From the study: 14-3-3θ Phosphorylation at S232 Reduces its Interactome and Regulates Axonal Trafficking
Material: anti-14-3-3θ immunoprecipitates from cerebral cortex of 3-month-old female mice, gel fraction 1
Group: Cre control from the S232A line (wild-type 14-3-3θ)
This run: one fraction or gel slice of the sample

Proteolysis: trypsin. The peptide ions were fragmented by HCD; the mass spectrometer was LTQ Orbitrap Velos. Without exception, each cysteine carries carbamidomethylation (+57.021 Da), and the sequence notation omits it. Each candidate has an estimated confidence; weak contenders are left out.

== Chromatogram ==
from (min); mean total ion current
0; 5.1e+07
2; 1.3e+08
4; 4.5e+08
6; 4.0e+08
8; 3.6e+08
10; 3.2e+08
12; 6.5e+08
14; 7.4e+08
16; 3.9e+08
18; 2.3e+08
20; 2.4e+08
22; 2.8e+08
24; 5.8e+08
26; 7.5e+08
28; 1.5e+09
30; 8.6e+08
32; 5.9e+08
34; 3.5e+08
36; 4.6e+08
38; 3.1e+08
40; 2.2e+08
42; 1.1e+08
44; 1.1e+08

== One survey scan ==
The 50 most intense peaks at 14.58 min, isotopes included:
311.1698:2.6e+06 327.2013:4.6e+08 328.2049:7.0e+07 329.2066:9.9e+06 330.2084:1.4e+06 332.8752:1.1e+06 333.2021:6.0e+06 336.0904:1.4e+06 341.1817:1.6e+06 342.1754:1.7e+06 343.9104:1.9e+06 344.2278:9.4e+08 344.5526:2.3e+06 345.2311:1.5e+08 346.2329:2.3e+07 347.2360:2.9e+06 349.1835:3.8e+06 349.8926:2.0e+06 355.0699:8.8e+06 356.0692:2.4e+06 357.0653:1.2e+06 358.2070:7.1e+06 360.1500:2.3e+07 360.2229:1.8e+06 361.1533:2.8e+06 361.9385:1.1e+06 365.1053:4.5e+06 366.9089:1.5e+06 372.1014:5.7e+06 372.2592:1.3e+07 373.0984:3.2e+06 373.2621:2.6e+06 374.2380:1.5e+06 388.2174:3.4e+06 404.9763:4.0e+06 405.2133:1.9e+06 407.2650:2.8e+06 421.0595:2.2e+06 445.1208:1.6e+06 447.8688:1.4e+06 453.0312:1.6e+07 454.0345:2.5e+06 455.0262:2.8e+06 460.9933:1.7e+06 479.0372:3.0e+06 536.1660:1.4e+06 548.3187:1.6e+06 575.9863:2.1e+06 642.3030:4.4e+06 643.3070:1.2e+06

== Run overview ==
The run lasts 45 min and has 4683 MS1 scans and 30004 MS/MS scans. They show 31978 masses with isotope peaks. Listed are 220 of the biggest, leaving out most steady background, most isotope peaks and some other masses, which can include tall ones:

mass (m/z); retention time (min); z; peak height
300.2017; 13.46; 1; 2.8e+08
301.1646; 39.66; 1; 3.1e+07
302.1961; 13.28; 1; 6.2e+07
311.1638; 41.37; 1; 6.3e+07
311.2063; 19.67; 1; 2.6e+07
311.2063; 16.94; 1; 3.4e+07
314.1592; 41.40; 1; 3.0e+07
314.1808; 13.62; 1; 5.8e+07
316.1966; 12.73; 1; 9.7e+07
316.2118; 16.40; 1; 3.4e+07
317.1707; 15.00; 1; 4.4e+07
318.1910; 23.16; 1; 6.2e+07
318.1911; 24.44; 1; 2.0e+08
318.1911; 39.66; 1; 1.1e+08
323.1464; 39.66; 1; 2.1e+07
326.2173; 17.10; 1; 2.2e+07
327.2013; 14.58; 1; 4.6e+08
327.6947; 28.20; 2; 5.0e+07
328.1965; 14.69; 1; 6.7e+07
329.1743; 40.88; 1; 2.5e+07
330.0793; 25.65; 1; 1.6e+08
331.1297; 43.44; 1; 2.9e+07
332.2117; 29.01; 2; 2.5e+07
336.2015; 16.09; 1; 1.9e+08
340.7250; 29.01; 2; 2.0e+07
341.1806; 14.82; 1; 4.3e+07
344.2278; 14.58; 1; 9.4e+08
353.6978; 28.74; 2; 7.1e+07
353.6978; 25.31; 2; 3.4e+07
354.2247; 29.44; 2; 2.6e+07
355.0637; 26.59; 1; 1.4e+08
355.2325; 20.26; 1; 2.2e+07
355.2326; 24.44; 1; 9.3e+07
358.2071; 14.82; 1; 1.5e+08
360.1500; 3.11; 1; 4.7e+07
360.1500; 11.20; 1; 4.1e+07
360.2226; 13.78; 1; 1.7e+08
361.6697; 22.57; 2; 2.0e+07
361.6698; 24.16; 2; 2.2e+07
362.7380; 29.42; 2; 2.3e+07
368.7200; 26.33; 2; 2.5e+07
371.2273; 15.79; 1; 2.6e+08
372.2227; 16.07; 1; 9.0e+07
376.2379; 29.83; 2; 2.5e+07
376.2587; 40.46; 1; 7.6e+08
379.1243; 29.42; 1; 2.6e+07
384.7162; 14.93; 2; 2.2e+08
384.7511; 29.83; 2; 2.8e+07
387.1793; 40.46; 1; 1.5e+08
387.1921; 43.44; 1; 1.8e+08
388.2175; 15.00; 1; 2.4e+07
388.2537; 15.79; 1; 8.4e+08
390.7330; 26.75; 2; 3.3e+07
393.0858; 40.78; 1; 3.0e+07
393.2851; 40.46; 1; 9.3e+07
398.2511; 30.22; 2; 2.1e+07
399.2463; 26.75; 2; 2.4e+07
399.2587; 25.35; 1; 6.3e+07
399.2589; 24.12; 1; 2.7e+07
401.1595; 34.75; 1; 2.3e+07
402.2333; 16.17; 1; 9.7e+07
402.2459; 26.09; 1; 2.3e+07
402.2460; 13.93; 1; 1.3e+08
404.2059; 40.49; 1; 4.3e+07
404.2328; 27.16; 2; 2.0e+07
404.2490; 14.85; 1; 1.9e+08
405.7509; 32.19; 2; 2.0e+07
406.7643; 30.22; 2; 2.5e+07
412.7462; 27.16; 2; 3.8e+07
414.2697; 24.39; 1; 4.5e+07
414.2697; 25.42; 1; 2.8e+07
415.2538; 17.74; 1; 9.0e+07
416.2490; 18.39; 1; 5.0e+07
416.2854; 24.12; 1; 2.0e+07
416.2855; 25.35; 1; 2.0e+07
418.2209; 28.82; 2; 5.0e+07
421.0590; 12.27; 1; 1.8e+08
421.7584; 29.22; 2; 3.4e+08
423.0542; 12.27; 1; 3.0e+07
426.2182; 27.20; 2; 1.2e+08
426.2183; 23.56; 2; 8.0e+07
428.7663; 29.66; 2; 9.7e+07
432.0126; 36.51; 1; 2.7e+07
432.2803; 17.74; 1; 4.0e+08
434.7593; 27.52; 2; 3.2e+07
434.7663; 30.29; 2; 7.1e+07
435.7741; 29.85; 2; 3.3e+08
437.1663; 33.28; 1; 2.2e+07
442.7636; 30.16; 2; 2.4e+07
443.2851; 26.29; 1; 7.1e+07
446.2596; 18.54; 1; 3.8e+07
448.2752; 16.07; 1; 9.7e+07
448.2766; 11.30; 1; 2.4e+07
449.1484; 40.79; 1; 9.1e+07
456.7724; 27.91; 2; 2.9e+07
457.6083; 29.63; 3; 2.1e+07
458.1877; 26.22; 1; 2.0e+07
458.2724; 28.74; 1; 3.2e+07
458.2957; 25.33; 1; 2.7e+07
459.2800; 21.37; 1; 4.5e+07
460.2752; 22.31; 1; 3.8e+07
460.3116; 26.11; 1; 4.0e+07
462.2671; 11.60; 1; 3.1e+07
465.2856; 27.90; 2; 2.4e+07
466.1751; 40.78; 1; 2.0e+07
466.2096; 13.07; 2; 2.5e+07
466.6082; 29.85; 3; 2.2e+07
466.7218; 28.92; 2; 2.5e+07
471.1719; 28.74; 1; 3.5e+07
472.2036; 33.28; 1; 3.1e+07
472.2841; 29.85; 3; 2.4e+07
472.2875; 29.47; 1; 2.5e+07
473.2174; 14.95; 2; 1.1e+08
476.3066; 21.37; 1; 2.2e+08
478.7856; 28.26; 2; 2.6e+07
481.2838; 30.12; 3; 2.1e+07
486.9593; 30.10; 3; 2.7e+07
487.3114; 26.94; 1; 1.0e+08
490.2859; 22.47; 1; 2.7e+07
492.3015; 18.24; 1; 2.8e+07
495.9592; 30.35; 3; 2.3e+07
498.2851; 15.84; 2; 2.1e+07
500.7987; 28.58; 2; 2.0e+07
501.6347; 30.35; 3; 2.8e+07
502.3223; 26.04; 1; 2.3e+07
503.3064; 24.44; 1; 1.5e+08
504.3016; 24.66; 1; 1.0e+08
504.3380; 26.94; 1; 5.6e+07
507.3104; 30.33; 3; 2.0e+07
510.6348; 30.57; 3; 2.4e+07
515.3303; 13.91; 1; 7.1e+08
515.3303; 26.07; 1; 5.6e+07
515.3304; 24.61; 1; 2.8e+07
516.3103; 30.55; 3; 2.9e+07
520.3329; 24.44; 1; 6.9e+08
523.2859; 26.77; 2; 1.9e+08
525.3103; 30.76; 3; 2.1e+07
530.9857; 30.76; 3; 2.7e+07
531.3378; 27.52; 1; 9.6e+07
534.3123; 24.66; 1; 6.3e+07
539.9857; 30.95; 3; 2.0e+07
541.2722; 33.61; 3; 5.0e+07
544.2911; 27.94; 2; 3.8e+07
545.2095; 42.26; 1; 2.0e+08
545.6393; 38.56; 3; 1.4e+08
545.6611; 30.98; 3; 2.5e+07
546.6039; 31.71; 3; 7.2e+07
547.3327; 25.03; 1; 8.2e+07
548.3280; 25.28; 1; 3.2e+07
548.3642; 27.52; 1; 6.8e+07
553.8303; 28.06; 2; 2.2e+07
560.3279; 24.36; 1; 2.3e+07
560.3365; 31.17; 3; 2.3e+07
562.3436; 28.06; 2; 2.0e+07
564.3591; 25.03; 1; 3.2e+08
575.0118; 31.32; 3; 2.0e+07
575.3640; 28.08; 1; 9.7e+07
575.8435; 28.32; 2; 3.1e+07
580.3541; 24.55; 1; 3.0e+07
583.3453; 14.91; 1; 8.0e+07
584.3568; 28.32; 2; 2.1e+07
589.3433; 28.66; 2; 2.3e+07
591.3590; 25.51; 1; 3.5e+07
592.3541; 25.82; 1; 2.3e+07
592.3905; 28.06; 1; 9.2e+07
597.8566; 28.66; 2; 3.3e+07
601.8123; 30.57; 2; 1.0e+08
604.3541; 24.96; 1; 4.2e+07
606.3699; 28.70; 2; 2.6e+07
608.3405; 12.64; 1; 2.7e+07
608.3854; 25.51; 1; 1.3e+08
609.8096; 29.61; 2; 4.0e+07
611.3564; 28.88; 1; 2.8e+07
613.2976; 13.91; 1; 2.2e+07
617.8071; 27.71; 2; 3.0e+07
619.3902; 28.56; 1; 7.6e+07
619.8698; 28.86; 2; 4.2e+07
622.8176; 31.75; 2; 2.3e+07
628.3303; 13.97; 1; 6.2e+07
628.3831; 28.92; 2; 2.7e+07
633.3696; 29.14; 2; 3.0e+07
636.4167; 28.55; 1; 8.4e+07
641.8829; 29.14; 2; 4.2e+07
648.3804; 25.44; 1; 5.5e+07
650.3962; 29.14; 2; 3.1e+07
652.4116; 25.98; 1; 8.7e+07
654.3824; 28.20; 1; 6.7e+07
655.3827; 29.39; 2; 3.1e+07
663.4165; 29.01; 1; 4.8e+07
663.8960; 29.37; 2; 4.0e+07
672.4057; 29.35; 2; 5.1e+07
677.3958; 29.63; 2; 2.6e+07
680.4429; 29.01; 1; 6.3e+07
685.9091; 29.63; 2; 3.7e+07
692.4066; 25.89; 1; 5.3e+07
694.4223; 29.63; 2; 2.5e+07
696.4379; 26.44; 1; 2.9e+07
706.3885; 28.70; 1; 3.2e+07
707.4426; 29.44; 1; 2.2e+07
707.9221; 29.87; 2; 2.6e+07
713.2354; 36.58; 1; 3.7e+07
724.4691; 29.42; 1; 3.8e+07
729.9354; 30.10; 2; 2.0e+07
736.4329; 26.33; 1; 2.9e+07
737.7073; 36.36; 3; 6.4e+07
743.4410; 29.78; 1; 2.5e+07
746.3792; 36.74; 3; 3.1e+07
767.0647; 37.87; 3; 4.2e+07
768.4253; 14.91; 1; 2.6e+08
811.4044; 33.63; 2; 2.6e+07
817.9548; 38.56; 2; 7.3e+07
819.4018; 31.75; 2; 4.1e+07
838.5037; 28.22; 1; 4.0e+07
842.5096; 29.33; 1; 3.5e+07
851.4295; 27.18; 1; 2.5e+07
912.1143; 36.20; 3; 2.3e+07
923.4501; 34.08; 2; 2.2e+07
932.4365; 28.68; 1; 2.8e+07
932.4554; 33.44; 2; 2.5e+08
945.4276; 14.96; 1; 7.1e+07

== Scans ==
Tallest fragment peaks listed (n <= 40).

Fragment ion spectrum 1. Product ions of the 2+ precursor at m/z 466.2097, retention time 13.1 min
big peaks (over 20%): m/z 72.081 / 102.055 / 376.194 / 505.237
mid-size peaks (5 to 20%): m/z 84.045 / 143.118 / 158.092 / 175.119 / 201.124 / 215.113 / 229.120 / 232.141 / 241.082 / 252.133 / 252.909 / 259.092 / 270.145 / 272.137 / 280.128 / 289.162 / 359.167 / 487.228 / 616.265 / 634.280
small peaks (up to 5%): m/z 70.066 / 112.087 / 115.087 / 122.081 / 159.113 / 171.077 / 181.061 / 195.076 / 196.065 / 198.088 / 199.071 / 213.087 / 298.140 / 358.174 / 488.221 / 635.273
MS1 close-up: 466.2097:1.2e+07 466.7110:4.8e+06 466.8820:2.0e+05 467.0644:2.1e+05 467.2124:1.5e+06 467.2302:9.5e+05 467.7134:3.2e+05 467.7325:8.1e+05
Peptide: (-17.03)-QSVEESGGR [0.99]
Marked peaks:
175.119: y1 +R
232.141: y2 +G
289.162: y3 +G
376.194: y4 +S
505.237: y5 +E
634.280: y6 +E
199.071: b2 +(-17.03)-QS
298.140: b3 +V
158.092: y1-NH3
215.113: y2-NH3
272.137: y3-NH3
359.167: y4-NH3
487.228: y5-H2O
616.265: y6-H2O
358.174: y7-H2O 2+
181.061: b2-H2O
280.128: b3-H2O
84.045: a1
171.077: a2
270.145: a3
201.124: internal-VE-CO
229.120: internal-VE
241.082: internal-EE-H2O
259.092: internal-EE
72.081: imm(V)
102.055: imm(E)
112.087: imm(R-NH3)

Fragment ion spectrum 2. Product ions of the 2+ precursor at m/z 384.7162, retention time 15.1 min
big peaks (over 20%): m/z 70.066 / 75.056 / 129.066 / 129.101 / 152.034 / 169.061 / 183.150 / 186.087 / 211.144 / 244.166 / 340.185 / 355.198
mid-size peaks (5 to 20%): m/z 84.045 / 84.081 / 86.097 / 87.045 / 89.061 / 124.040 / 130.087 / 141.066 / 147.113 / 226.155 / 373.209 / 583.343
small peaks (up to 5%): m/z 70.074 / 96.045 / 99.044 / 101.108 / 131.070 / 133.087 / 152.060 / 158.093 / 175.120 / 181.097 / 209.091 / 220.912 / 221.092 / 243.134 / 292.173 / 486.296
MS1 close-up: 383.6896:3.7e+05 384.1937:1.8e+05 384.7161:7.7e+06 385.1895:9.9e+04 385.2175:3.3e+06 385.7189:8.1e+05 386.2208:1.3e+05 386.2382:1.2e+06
Peptide: GQPLEPK [0.99]
Marked peaks:
147.113: y1 +K
244.166: y2 +P
373.209: y3 +E
486.296: y4 +L
583.343: y5 +P
292.173: y5 2+
186.087: b2 +GQ
129.101: y1-H2O
130.087: y1-NH3
226.155: y2-H2O
355.198: y3-H2O
169.061: b2-NH3
158.093: a2
183.150: internal-PL-CO
211.144: internal-PL
243.134: internal-LE
340.185: internal-PLE
70.066: imm(P)
84.045: imm(E-H2O)
84.081: imm(K-NH3)
86.097: imm(L/I)
101.108: imm(K)

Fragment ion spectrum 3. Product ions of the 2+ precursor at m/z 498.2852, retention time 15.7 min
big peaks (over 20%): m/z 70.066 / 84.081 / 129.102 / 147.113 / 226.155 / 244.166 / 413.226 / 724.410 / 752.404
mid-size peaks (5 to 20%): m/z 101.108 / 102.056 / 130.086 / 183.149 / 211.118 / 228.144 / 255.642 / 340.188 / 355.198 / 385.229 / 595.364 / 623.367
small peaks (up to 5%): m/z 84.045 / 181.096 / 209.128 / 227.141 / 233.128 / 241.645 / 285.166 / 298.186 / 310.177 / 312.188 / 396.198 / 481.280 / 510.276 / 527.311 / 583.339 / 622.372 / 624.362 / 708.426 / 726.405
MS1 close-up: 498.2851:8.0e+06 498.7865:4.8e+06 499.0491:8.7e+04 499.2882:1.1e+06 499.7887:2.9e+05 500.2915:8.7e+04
Relative to scan 2, the neutral mass is about 227.14 Da heavier. Recurring here: scan 2's y1, y2 and y5. Moved by the same mass: scan 2's b2 to 413.226 (b4 here).
Peptide: ARGQPLEPK [0.99]
Marked peaks:
147.113: y1 +K
244.166: y2 +P
583.339: y5 +PLE
228.144: b2 +AR
285.166: b3 +G
413.226: b4 +Q
510.276: b5 +P
255.642: b5 2+
623.367: b6 +L
312.188: b6 2+
752.404: b7 +E
129.102: y1-H2O
130.086: y1-NH3
226.155: y2-H2O
227.141: y2-NH3
355.198: y3-H2O
211.118: b2-NH3
396.198: b4-NH3
385.229: a4
595.364: a6
724.410: a7
340.188: internal-PLE
70.066: imm(P)
84.045: imm(E-H2O)
84.081: imm(K-NH3)
101.108: imm(K)
102.056: imm(E)

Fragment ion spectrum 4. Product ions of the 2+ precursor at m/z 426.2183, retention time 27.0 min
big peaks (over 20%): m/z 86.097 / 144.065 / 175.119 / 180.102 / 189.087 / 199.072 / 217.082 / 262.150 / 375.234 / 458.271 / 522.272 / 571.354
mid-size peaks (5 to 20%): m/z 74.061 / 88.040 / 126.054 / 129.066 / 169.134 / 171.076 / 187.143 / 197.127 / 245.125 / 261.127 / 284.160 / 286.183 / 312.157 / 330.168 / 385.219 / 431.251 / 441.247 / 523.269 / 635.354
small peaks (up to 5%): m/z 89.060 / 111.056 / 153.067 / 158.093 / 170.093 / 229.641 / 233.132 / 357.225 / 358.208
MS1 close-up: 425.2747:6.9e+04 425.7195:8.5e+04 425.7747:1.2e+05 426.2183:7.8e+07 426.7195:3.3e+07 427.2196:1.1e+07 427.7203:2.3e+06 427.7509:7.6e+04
Peptide: DTLM(+15.99)ISR [0.99]
Marked peaks:
175.119: y1 +R
262.150: y2 +S
375.234: y3 +I
522.272: y4 +M(+15.99)
635.354: y5 +L
217.082: b2 +DT
330.168: b3 +L
158.093: y1-NH3
245.125: y2-NH3
357.225: y3-H2O
358.208: y3-NH3
458.271: y4-CH4SO
571.354: y5-CH4SO
199.072: b2-H2O
312.157: b3-H2O
88.040: a1
189.087: a2
233.132: internal-LM(+15.99)-CO
261.127: internal-LM(+15.99)
74.061: imm(T)
86.097: imm(L/I)

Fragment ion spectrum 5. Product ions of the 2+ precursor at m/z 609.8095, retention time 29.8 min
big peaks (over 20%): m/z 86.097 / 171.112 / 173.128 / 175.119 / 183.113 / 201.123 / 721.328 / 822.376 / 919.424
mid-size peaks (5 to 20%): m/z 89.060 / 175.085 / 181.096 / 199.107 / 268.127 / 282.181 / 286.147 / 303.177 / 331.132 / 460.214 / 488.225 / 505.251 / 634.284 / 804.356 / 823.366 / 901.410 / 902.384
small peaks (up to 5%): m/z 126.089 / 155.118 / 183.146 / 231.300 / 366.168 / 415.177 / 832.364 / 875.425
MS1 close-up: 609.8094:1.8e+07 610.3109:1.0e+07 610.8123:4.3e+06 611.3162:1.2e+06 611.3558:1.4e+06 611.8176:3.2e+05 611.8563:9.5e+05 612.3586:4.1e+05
Peptide: LSVPTSEW(+15.99)QR [0.90]
Marked peaks:
175.119: y1 +R
303.177: y2 +Q
505.251: y3 +W(+15.99)
721.328: y5 +SE
822.376: y6 +T
919.424: y7 +P
460.214: y7 2+
201.123: b2 +LS
286.147: y2-NH3
488.225: y3-NH3
804.356: y6-H2O
901.410: y7-H2O
183.113: b2-H2O
282.181: b3-H2O
173.128: a2
171.112: internal-PT-CO
181.096: internal-PT-H2O
199.107: internal-PT
86.097: imm(L/I)

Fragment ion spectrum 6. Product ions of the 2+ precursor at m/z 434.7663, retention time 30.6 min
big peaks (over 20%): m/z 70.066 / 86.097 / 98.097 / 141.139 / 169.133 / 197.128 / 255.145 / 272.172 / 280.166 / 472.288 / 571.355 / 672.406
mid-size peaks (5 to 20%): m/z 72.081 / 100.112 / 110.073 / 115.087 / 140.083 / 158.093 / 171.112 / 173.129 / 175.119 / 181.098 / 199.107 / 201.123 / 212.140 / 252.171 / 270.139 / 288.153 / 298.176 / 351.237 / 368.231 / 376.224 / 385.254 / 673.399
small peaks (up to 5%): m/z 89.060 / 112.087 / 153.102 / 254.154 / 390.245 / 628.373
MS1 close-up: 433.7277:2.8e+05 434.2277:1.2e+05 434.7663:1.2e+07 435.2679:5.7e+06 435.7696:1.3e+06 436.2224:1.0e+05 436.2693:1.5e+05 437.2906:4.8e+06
Peptide: LSPVISPR [0.95]
Protein: Phosphodiesterase (Pde4d, F6QFD1)
Marked peaks:
175.119: y1 +R
272.172: y2 +P
472.288: y4 +IS
571.355: y5 +V
201.123: b2 +LS
298.176: b3 +P
158.093: y1-NH3
255.145: y2-NH3
280.166: b3-H2O
173.129: a2
169.133: internal-PV-CO
197.128: internal-PV
70.066: imm(P)
72.081: imm(V)
86.097: imm(L/I)
112.087: imm(R-NH3)

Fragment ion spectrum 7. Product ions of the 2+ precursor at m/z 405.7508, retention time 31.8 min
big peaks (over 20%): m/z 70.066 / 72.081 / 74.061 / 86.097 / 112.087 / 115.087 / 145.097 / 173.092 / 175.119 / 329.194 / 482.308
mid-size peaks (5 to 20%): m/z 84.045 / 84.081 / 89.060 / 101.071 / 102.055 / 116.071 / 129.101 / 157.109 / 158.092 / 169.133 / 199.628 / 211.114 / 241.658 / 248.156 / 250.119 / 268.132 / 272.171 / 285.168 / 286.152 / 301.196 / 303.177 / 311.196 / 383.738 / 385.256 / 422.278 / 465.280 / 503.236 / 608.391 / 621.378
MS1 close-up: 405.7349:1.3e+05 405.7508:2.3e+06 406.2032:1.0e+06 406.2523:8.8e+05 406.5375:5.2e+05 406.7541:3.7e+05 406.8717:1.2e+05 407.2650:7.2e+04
Peptide: TARPPLR [0.90]
Marked peaks:
175.119: y1 +R
385.256: y3 +PL
482.308: y4 +P
241.658: y4 2+
173.092: b2 +TA
329.194: b3 +R
157.109: y1-H2O
158.092: y1-NH3
465.280: y4-NH3
621.378: y5-NH3
311.196: y5-NH3 2+
74.061: a1
145.097: a2
301.196: a3
70.066: imm(P)
86.097: imm(L/I)
112.087: imm(R-NH3)

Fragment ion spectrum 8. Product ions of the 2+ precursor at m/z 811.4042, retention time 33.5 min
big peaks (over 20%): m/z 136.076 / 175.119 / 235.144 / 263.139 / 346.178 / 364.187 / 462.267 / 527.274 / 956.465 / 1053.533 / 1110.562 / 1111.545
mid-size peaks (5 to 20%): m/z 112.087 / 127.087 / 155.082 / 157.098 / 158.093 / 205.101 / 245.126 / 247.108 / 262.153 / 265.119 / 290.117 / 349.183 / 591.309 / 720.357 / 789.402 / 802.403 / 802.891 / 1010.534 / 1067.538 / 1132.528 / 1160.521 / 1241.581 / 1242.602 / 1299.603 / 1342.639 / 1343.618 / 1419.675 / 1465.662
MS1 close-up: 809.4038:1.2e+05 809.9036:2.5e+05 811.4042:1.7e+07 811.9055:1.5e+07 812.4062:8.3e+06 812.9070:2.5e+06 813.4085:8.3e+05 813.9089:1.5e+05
Peptide: VYTMGPPREELSSR [0.99]
Marked peaks:
175.119: y1 +R
262.153: y2 +S
349.183: y3 +S
462.267: y4 +L
591.309: y5 +E
720.357: y6 +E
263.139: b2 +VY
364.187: b3 +T
158.093: y1-NH3
1053.533: y9-NH3
527.274: y9-NH3 2+
1110.562: y10-NH3
245.126: b2-H2O
346.178: b3-H2O
1342.639: b12-H2O
1343.618: b12-NH3
235.144: a2
802.403: p-H2O 2+
802.891: p-NH3 2+
127.087: internal-GP-CO
155.082: internal-GP
247.108: internal-YT-H2O
265.119: internal-YT
290.117: internal-TMG
112.087: imm(R-NH3)
136.076: imm(Y)

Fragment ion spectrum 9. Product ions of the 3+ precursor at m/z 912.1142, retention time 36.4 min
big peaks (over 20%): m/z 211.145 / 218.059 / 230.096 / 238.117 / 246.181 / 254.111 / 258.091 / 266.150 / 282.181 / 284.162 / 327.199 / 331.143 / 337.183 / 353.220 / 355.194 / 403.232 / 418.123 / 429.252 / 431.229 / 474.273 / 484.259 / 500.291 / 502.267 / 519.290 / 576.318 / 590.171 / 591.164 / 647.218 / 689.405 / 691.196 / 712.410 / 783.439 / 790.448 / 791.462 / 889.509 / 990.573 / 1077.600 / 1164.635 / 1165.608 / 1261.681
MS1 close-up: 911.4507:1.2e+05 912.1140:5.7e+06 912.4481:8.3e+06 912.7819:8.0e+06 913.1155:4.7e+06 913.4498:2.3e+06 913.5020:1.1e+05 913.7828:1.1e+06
Peptide: APSVFPLAPCCGDTPSSTVTLGCLVK [0.99]
Marked peaks:
246.181: y2 +VK
519.290: y4 +CL
576.318: y5 +G
689.405: y6 +L
790.448: y7 +T
889.509: y8 +V
990.573: y9 +T
1077.600: y10 +S
1164.635: y11 +S
1261.681: y12 +P
355.194: b4
502.267: b5 +F
712.410: b7 +PL
783.439: b8 +A
238.117: b3-H2O
337.183: b4-H2O
484.259: b5-H2O
474.273: a5
211.145: internal-PL
218.059: internal-CG
230.096: internal-PC-CO
258.091: internal-PC
266.150: internal-PSV-H2O
282.181: internal-PLA
284.162: internal-PSV
331.143: internal-LGC
418.123: internal-PCC
429.252: internal-FPLA
431.229: internal-PSVF
590.171: internal-PCCGD

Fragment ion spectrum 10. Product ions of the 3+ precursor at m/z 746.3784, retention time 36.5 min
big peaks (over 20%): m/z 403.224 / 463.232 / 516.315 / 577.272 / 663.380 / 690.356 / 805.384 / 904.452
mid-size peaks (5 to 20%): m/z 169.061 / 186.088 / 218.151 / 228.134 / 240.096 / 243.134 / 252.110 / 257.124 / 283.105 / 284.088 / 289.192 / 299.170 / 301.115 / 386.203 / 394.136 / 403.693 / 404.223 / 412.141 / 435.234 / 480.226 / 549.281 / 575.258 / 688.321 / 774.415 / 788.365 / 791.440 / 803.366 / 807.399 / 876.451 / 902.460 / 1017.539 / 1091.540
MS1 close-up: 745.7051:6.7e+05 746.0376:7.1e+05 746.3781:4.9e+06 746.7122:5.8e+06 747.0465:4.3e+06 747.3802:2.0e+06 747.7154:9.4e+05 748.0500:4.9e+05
Peptide: (+26.02)-LGEHNIDVLEGNEQFINAAK [0.85]
Protein: Trypsin (P00761, Sus scrofa), a common contaminant
Marked peaks:
218.151: y2 +AK
289.192: y3 +A
403.224: y4 +N
516.315: y5 +I
663.380: y6 +F
791.440: y7 +Q
1091.540: y10 +GNE
463.232: b4
577.272: b5 +N
690.356: b6 +I
805.384: b7 +D
904.452: b8 +V
1017.539: b9 +L
386.203: y4-NH3
774.415: y7-NH3
902.460: y8-H2O
788.365: b7-NH3
435.234: a4
549.281: a5
876.451: a8
186.088: internal-NA
228.134: internal-NI
243.134: internal-LE
252.110: internal-HN
257.124: internal-NAA
283.105: internal-EGN-H2O
299.170: internal-INA
301.115: internal-EGN

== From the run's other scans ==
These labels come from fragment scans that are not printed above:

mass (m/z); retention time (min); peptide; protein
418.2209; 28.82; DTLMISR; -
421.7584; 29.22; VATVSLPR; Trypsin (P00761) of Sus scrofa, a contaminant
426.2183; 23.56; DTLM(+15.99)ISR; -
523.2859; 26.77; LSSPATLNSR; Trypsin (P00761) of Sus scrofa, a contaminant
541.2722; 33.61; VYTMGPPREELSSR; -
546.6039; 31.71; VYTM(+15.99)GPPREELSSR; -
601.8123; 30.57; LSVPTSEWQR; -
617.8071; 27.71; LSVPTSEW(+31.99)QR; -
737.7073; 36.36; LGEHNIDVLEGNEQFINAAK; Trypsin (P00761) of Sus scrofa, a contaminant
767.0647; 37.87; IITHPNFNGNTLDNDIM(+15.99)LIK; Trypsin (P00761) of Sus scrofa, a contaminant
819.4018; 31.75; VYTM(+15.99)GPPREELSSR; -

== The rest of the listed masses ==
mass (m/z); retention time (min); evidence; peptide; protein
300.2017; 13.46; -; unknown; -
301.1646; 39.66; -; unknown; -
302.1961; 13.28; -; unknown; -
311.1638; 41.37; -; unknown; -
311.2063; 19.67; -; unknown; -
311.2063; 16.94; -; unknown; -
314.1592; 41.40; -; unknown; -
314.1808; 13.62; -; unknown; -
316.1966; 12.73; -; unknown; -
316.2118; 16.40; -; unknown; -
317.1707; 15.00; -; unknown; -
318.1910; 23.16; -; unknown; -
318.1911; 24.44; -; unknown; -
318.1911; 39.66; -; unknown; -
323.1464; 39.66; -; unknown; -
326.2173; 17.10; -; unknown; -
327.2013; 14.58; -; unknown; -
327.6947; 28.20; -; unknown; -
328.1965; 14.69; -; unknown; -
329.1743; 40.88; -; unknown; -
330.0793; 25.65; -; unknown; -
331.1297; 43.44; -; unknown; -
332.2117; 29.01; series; probably an ethoxylated polymer, one of a series with steps of C2H4O; -
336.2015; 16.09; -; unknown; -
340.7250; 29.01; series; probably an ethoxylated polymer, one of a series with steps of C2H4O; -
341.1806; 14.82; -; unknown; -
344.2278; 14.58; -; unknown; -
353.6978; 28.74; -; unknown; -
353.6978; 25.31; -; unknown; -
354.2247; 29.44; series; probably an ethoxylated polymer, one of a series with steps of C2H4O; -
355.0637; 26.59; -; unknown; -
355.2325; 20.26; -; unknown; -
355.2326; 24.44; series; probably an ethoxylated polymer, one of a series with steps of C2H4O; -
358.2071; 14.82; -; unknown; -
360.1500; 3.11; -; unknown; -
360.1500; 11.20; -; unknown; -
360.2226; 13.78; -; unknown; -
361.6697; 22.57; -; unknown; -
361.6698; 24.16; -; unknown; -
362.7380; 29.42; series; probably an ethoxylated polymer, one of a series with steps of C2H4O; -
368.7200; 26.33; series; probably an ethoxylated polymer, one of a series with steps of C2H4O; -
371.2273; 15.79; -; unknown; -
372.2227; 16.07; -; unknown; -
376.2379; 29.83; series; probably an ethoxylated polymer, one of a series with steps of C2H4O; -
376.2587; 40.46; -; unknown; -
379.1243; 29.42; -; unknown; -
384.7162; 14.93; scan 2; GQPLEPK; -
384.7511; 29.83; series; probably an ethoxylated polymer, one of a series with steps of C2H4O; -
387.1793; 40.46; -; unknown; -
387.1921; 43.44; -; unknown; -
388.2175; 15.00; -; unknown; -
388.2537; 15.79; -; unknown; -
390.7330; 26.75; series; probably an ethoxylated polymer, one of a series with steps of C2H4O; -
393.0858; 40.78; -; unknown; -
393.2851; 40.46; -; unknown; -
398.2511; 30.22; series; probably an ethoxylated polymer, one of a series with steps of C2H4O; -
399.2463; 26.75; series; probably an ethoxylated polymer, one of a series with steps of C2H4O; -
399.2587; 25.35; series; probably an ethoxylated polymer, one of a series with steps of C2H4O; -
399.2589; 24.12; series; probably an ethoxylated polymer, one of a series with steps of C2H4O; -
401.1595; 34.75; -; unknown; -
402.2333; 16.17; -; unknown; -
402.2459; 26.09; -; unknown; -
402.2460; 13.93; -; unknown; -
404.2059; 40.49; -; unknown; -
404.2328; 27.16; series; probably an ethoxylated polymer, one of a series with steps of C2H4O; -
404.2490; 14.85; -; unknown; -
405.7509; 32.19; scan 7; TARPPLR; -
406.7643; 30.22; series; probably an ethoxylated polymer, one of a series with steps of C2H4O; -
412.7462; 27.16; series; probably an ethoxylated polymer, one of a series with steps of C2H4O; -
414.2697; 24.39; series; probably an ethoxylated polymer, one of a series with steps of C2H4O; -
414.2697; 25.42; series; probably an ethoxylated polymer, one of a series with steps of C2H4O; -
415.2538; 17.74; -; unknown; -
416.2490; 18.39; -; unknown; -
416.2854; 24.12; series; probably an ethoxylated polymer, one of a series with steps of C2H4O; -
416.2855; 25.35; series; probably an ethoxylated polymer, one of a series with steps of C2H4O; -
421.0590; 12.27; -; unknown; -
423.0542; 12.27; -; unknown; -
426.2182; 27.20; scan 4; DTLM(+15.99)ISR; -
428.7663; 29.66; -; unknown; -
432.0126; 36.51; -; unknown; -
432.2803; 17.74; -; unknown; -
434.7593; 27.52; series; probably an ethoxylated polymer, one of a series with steps of C2H4O; -
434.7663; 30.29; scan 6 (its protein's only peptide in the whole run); LSPVISPR; Pde4d (rests on one peptide)
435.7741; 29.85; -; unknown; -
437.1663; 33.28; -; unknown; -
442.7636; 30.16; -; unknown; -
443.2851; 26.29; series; probably an ethoxylated polymer, one of a series with steps of C2H4O; -
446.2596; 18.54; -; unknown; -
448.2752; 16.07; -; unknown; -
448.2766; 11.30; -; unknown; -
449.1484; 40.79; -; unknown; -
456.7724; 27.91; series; probably an ethoxylated polymer, one of a series with steps of C2H4O; -
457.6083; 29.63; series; probably an ethoxylated polymer, one of a series with steps of C2H4O; -
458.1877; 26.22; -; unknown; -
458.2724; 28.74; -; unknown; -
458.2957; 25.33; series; probably an ethoxylated polymer, one of a series with steps of C2H4O; -
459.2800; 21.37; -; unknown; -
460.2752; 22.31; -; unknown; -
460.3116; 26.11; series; probably an ethoxylated polymer, one of a series with steps of C2H4O; -
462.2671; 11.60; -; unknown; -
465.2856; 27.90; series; probably an ethoxylated polymer, one of a series with steps of C2H4O; -
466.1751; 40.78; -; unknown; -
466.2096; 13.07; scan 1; (-17.03)-QSVEESGGR; -
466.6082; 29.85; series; probably an ethoxylated polymer, one of a series with steps of C2H4O; -
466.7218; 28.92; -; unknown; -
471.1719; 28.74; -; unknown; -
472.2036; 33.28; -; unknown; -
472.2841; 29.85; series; probably an ethoxylated polymer, one of a series with steps of C2H4O; -
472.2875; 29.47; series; probably an ethoxylated polymer, one of a series with steps of C2H4O; -
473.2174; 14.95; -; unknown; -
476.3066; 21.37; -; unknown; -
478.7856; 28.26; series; probably an ethoxylated polymer, one of a series with steps of C2H4O; -
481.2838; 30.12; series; probably an ethoxylated polymer, one of a series with steps of C2H4O; -
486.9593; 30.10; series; probably an ethoxylated polymer, one of a series with steps of C2H4O; -
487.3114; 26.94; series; probably an ethoxylated polymer, one of a series with steps of C2H4O; -
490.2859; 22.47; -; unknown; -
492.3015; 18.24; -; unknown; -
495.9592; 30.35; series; probably an ethoxylated polymer, one of a series with steps of C2H4O; -
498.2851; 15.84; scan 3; ARGQPLEPK; -
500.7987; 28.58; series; probably an ethoxylated polymer, one of a series with steps of C2H4O; -
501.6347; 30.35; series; probably an ethoxylated polymer, one of a series with steps of C2H4O; -
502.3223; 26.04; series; probably an ethoxylated polymer, one of a series with steps of C2H4O; -
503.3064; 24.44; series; probably an ethoxylated polymer, one of a series with steps of C2H4O; -
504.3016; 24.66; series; probably an ethoxylated polymer, one of a series with steps of C2H4O; -
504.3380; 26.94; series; probably an ethoxylated polymer, one of a series with steps of C2H4O; -
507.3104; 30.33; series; probably an ethoxylated polymer, one of a series with steps of C2H4O; -
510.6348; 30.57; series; probably an ethoxylated polymer, one of a series with steps of C2H4O; -
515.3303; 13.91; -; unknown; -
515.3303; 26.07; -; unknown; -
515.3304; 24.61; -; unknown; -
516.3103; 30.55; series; probably an ethoxylated polymer, one of a series with steps of C2H4O; -
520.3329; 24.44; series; probably an ethoxylated polymer, one of a series with steps of C2H4O; -
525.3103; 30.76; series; probably an ethoxylated polymer, one of a series with steps of C2H4O; -
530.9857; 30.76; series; probably an ethoxylated polymer, one of a series with steps of C2H4O; -
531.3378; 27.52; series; probably an ethoxylated polymer, one of a series with steps of C2H4O; -
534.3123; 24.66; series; probably an ethoxylated polymer, one of a series with steps of C2H4O; -
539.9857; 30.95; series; probably an ethoxylated polymer, one of a series with steps of C2H4O; -
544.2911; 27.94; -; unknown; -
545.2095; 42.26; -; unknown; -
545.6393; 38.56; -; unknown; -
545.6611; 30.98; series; probably an ethoxylated polymer, one of a series with steps of C2H4O; -
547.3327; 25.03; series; probably an ethoxylated polymer, one of a series with steps of C2H4O; -
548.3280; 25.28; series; probably an ethoxylated polymer, one of a series with steps of C2H4O; -
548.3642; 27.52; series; probably an ethoxylated polymer, one of a series with steps of C2H4O; -
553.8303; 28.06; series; probably an ethoxylated polymer, one of a series with steps of C2H4O; -
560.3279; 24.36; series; probably an ethoxylated polymer, one of a series with steps of C2H4O; -
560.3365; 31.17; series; probably an ethoxylated polymer, one of a series with steps of C2H4O; -
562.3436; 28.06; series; probably an ethoxylated polymer, one of a series with steps of C2H4O; -
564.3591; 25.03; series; probably an ethoxylated polymer, one of a series with steps of C2H4O; -
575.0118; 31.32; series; probably an ethoxylated polymer, one of a series with steps of C2H4O; -
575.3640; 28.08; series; probably an ethoxylated polymer, one of a series with steps of C2H4O; -
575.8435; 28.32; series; probably an ethoxylated polymer, one of a series with steps of C2H4O; -
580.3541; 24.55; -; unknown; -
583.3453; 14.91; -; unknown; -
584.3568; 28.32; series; probably an ethoxylated polymer, one of a series with steps of C2H4O; -
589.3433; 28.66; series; probably an ethoxylated polymer, one of a series with steps of C2H4O; -
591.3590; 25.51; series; probably an ethoxylated polymer, one of a series with steps of C2H4O; -
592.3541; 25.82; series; probably an ethoxylated polymer, one of a series with steps of C2H4O; -
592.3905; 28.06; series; probably an ethoxylated polymer, one of a series with steps of C2H4O; -
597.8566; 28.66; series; probably an ethoxylated polymer, one of a series with steps of C2H4O; -
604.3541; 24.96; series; probably an ethoxylated polymer, one of a series with steps of C2H4O; -
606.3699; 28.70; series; probably an ethoxylated polymer, one of a series with steps of C2H4O; -
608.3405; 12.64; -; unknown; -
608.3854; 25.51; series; probably an ethoxylated polymer, one of a series with steps of C2H4O; -
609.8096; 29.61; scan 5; LSVPTSEW(+15.99)QR; -
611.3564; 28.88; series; probably an ethoxylated polymer, one of a series with steps of C2H4O; -
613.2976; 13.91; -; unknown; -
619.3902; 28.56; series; probably an ethoxylated polymer, one of a series with steps of C2H4O; -
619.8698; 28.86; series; probably an ethoxylated polymer, one of a series with steps of C2H4O; -
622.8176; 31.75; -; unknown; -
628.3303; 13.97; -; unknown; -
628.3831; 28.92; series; probably an ethoxylated polymer, one of a series with steps of C2H4O; -
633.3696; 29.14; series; probably an ethoxylated polymer, one of a series with steps of C2H4O; -
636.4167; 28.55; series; probably an ethoxylated polymer, one of a series with steps of C2H4O; -
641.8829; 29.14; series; probably an ethoxylated polymer, one of a series with steps of C2H4O; -
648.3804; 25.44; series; probably an ethoxylated polymer, one of a series with steps of C2H4O; -
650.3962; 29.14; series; probably an ethoxylated polymer, one of a series with steps of C2H4O; -
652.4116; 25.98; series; probably an ethoxylated polymer, one of a series with steps of C2H4O; -
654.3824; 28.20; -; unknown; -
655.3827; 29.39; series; probably an ethoxylated polymer, one of a series with steps of C2H4O; -
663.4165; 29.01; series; probably an ethoxylated polymer, one of a series with steps of C2H4O; -
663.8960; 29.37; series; probably an ethoxylated polymer, one of a series with steps of C2H4O; -
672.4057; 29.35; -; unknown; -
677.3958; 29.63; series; probably an ethoxylated polymer, one of a series with steps of C2H4O; -
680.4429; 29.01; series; probably an ethoxylated polymer, one of a series with steps of C2H4O; -
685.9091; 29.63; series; probably an ethoxylated polymer, one of a series with steps of C2H4O; -
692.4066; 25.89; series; probably an ethoxylated polymer, one of a series with steps of C2H4O; -
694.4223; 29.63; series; probably an ethoxylated polymer, one of a series with steps of C2H4O; -
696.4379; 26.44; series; probably an ethoxylated polymer, one of a series with steps of C2H4O; -
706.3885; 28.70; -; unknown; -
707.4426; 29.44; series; probably an ethoxylated polymer, one of a series with steps of C2H4O; -
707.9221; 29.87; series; probably an ethoxylated polymer, one of a series with steps of C2H4O; -
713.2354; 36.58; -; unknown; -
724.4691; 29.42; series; probably an ethoxylated polymer, one of a series with steps of C2H4O; -
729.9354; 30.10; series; probably an ethoxylated polymer, one of a series with steps of C2H4O; -
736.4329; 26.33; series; probably an ethoxylated polymer, one of a series with steps of C2H4O; -
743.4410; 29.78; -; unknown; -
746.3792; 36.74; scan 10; (+26.02)-LGEHNIDVLEGNEQFINAAK; Trypsin (P00761) of Sus scrofa, a contaminant
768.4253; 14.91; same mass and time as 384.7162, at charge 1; GQPLEPK; -
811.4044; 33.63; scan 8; VYTMGPPREELSSR; -
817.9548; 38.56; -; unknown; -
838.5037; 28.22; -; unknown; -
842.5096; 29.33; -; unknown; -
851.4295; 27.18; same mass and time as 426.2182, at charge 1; DTLM(+15.99)ISR; -
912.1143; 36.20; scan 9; APSVFPLAPCCGDTPSSTVTLGCLVK; -
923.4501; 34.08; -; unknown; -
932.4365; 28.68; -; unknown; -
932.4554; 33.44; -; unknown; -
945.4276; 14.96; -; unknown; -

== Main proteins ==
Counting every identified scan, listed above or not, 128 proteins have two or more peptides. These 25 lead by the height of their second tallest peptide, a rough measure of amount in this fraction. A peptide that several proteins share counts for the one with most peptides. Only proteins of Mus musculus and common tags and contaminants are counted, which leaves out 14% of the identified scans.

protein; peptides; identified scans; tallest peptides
Trypsin (P00761, Sus scrofa), a common contaminant; 13; 101; 3.4e+08 1.9e+08 6.4e+07
Sodium/potassium-transporting ATPase subunit alpha-3 (Atp1a3, Q6PIC6); 33; 121; 8.9e+06 6.0e+06 5.1e+06
Keratin, type II cytoskeletal 1 (KRT1, P04264, Homo sapiens), a common contaminant; 29; 81; 5.6e+06 4.7e+06 4.7e+06
Spectrin beta chain, non-erythrocytic 1 (Sptbn1, Q62261); 44; 108; 8.9e+06 4.3e+06 2.3e+06
Myosin-10 (Myh10, Q61879); 79; 238; 6.8e+06 4.2e+06 4.1e+06
SRC kinase signaling inhibitor 1 (Srcin1, Q9QWI6); 56; 172; 3.9e+06 3.7e+06 2.7e+06
14-3-3 protein theta (Ywhaq, P68254); 5; 17; 3.7e+06 3.7e+06 3.5e+06
Heat shock cognate 71 kDa protein (Hspa8, P63017); 27; 86; 5.0e+06 3.5e+06 2.8e+06
Spectrin alpha chain, non-erythrocytic 1 (Sptan1, P16546); 70; 169; 4.3e+06 3.3e+06 3.2e+06
Keratin, type I cytoskeletal 9 (KRT9, P35527, Homo sapiens), a common contaminant; 15; 45; 3.4e+06 3.3e+06 2.7e+06
Leucine-rich glioma-inactivated protein 1 (Lgi1, Q9JIA1); 12; 33; 3.8e+06 2.9e+06 2.3e+06
Disintegrin and metalloproteinase domain-containing protein 22 (Adam22, Q9R1V6); 16; 48; 2.9e+06 2.8e+06 2.2e+06
Dihydropyrimidinase-related protein 2 (Dpysl2, O08553); 21; 73; 2.7e+06 2.2e+06 2.1e+06
Neurofilament light polypeptide (Nefl, P08551); 23; 43; 3.5e+06 2.2e+06 1.3e+06
Clathrin heavy chain 1 (Cltc, Q68FD5); 20; 40; 2.3e+06 2.2e+06 1.7e+06
Unconventional myosin-Va (Myo5a, Q99104); 13; 25; 4.0e+06 2.2e+06 1.3e+06
Keratin, type I cytoskeletal 10 (KRT10, P13645, Homo sapiens), a common contaminant; 16; 40; 2.7e+06 2.1e+06 2.0e+06
Sodium/potassium-transporting ATPase subunit alpha-1 (Atp1a1, Q8VDN2); 4; 9; 2.2e+06 2.1e+06 5.3e+05
Immunoglobulin heavy constant gamma 2B (Ighg2b, P01867); 4; 8; 2.5e+06 1.9e+06 1.3e+06
Calcium/calmodulin-dependent protein kinase type II subunit alpha (Camk2a, P11798); 15; 32; 2.3e+06 1.8e+06 1.6e+06
14-3-3 protein zeta/delta (Ywhaz, P63101); 7; 13; 1.8e+06 1.8e+06 1.7e+06
Tubulin alpha-1A chain (Tuba1a, P68369) (or a close relative); 8; 20; 2.1e+06 1.7e+06 9.8e+05
Myosin-9 (Myh9, Q8VDD5); 19; 30; 1.6e+06 1.6e+06 1.3e+06
Keratin, type II cytoskeletal 2 epidermal (KRT2, P35908, Homo sapiens), a common contaminant; 11; 21; 1.7e+06 1.6e+06 1.6e+06
Spectrin beta chain (Sptbn2, Q68FG2); 17; 35; 1.9e+06 1.5e+06 1.1e+06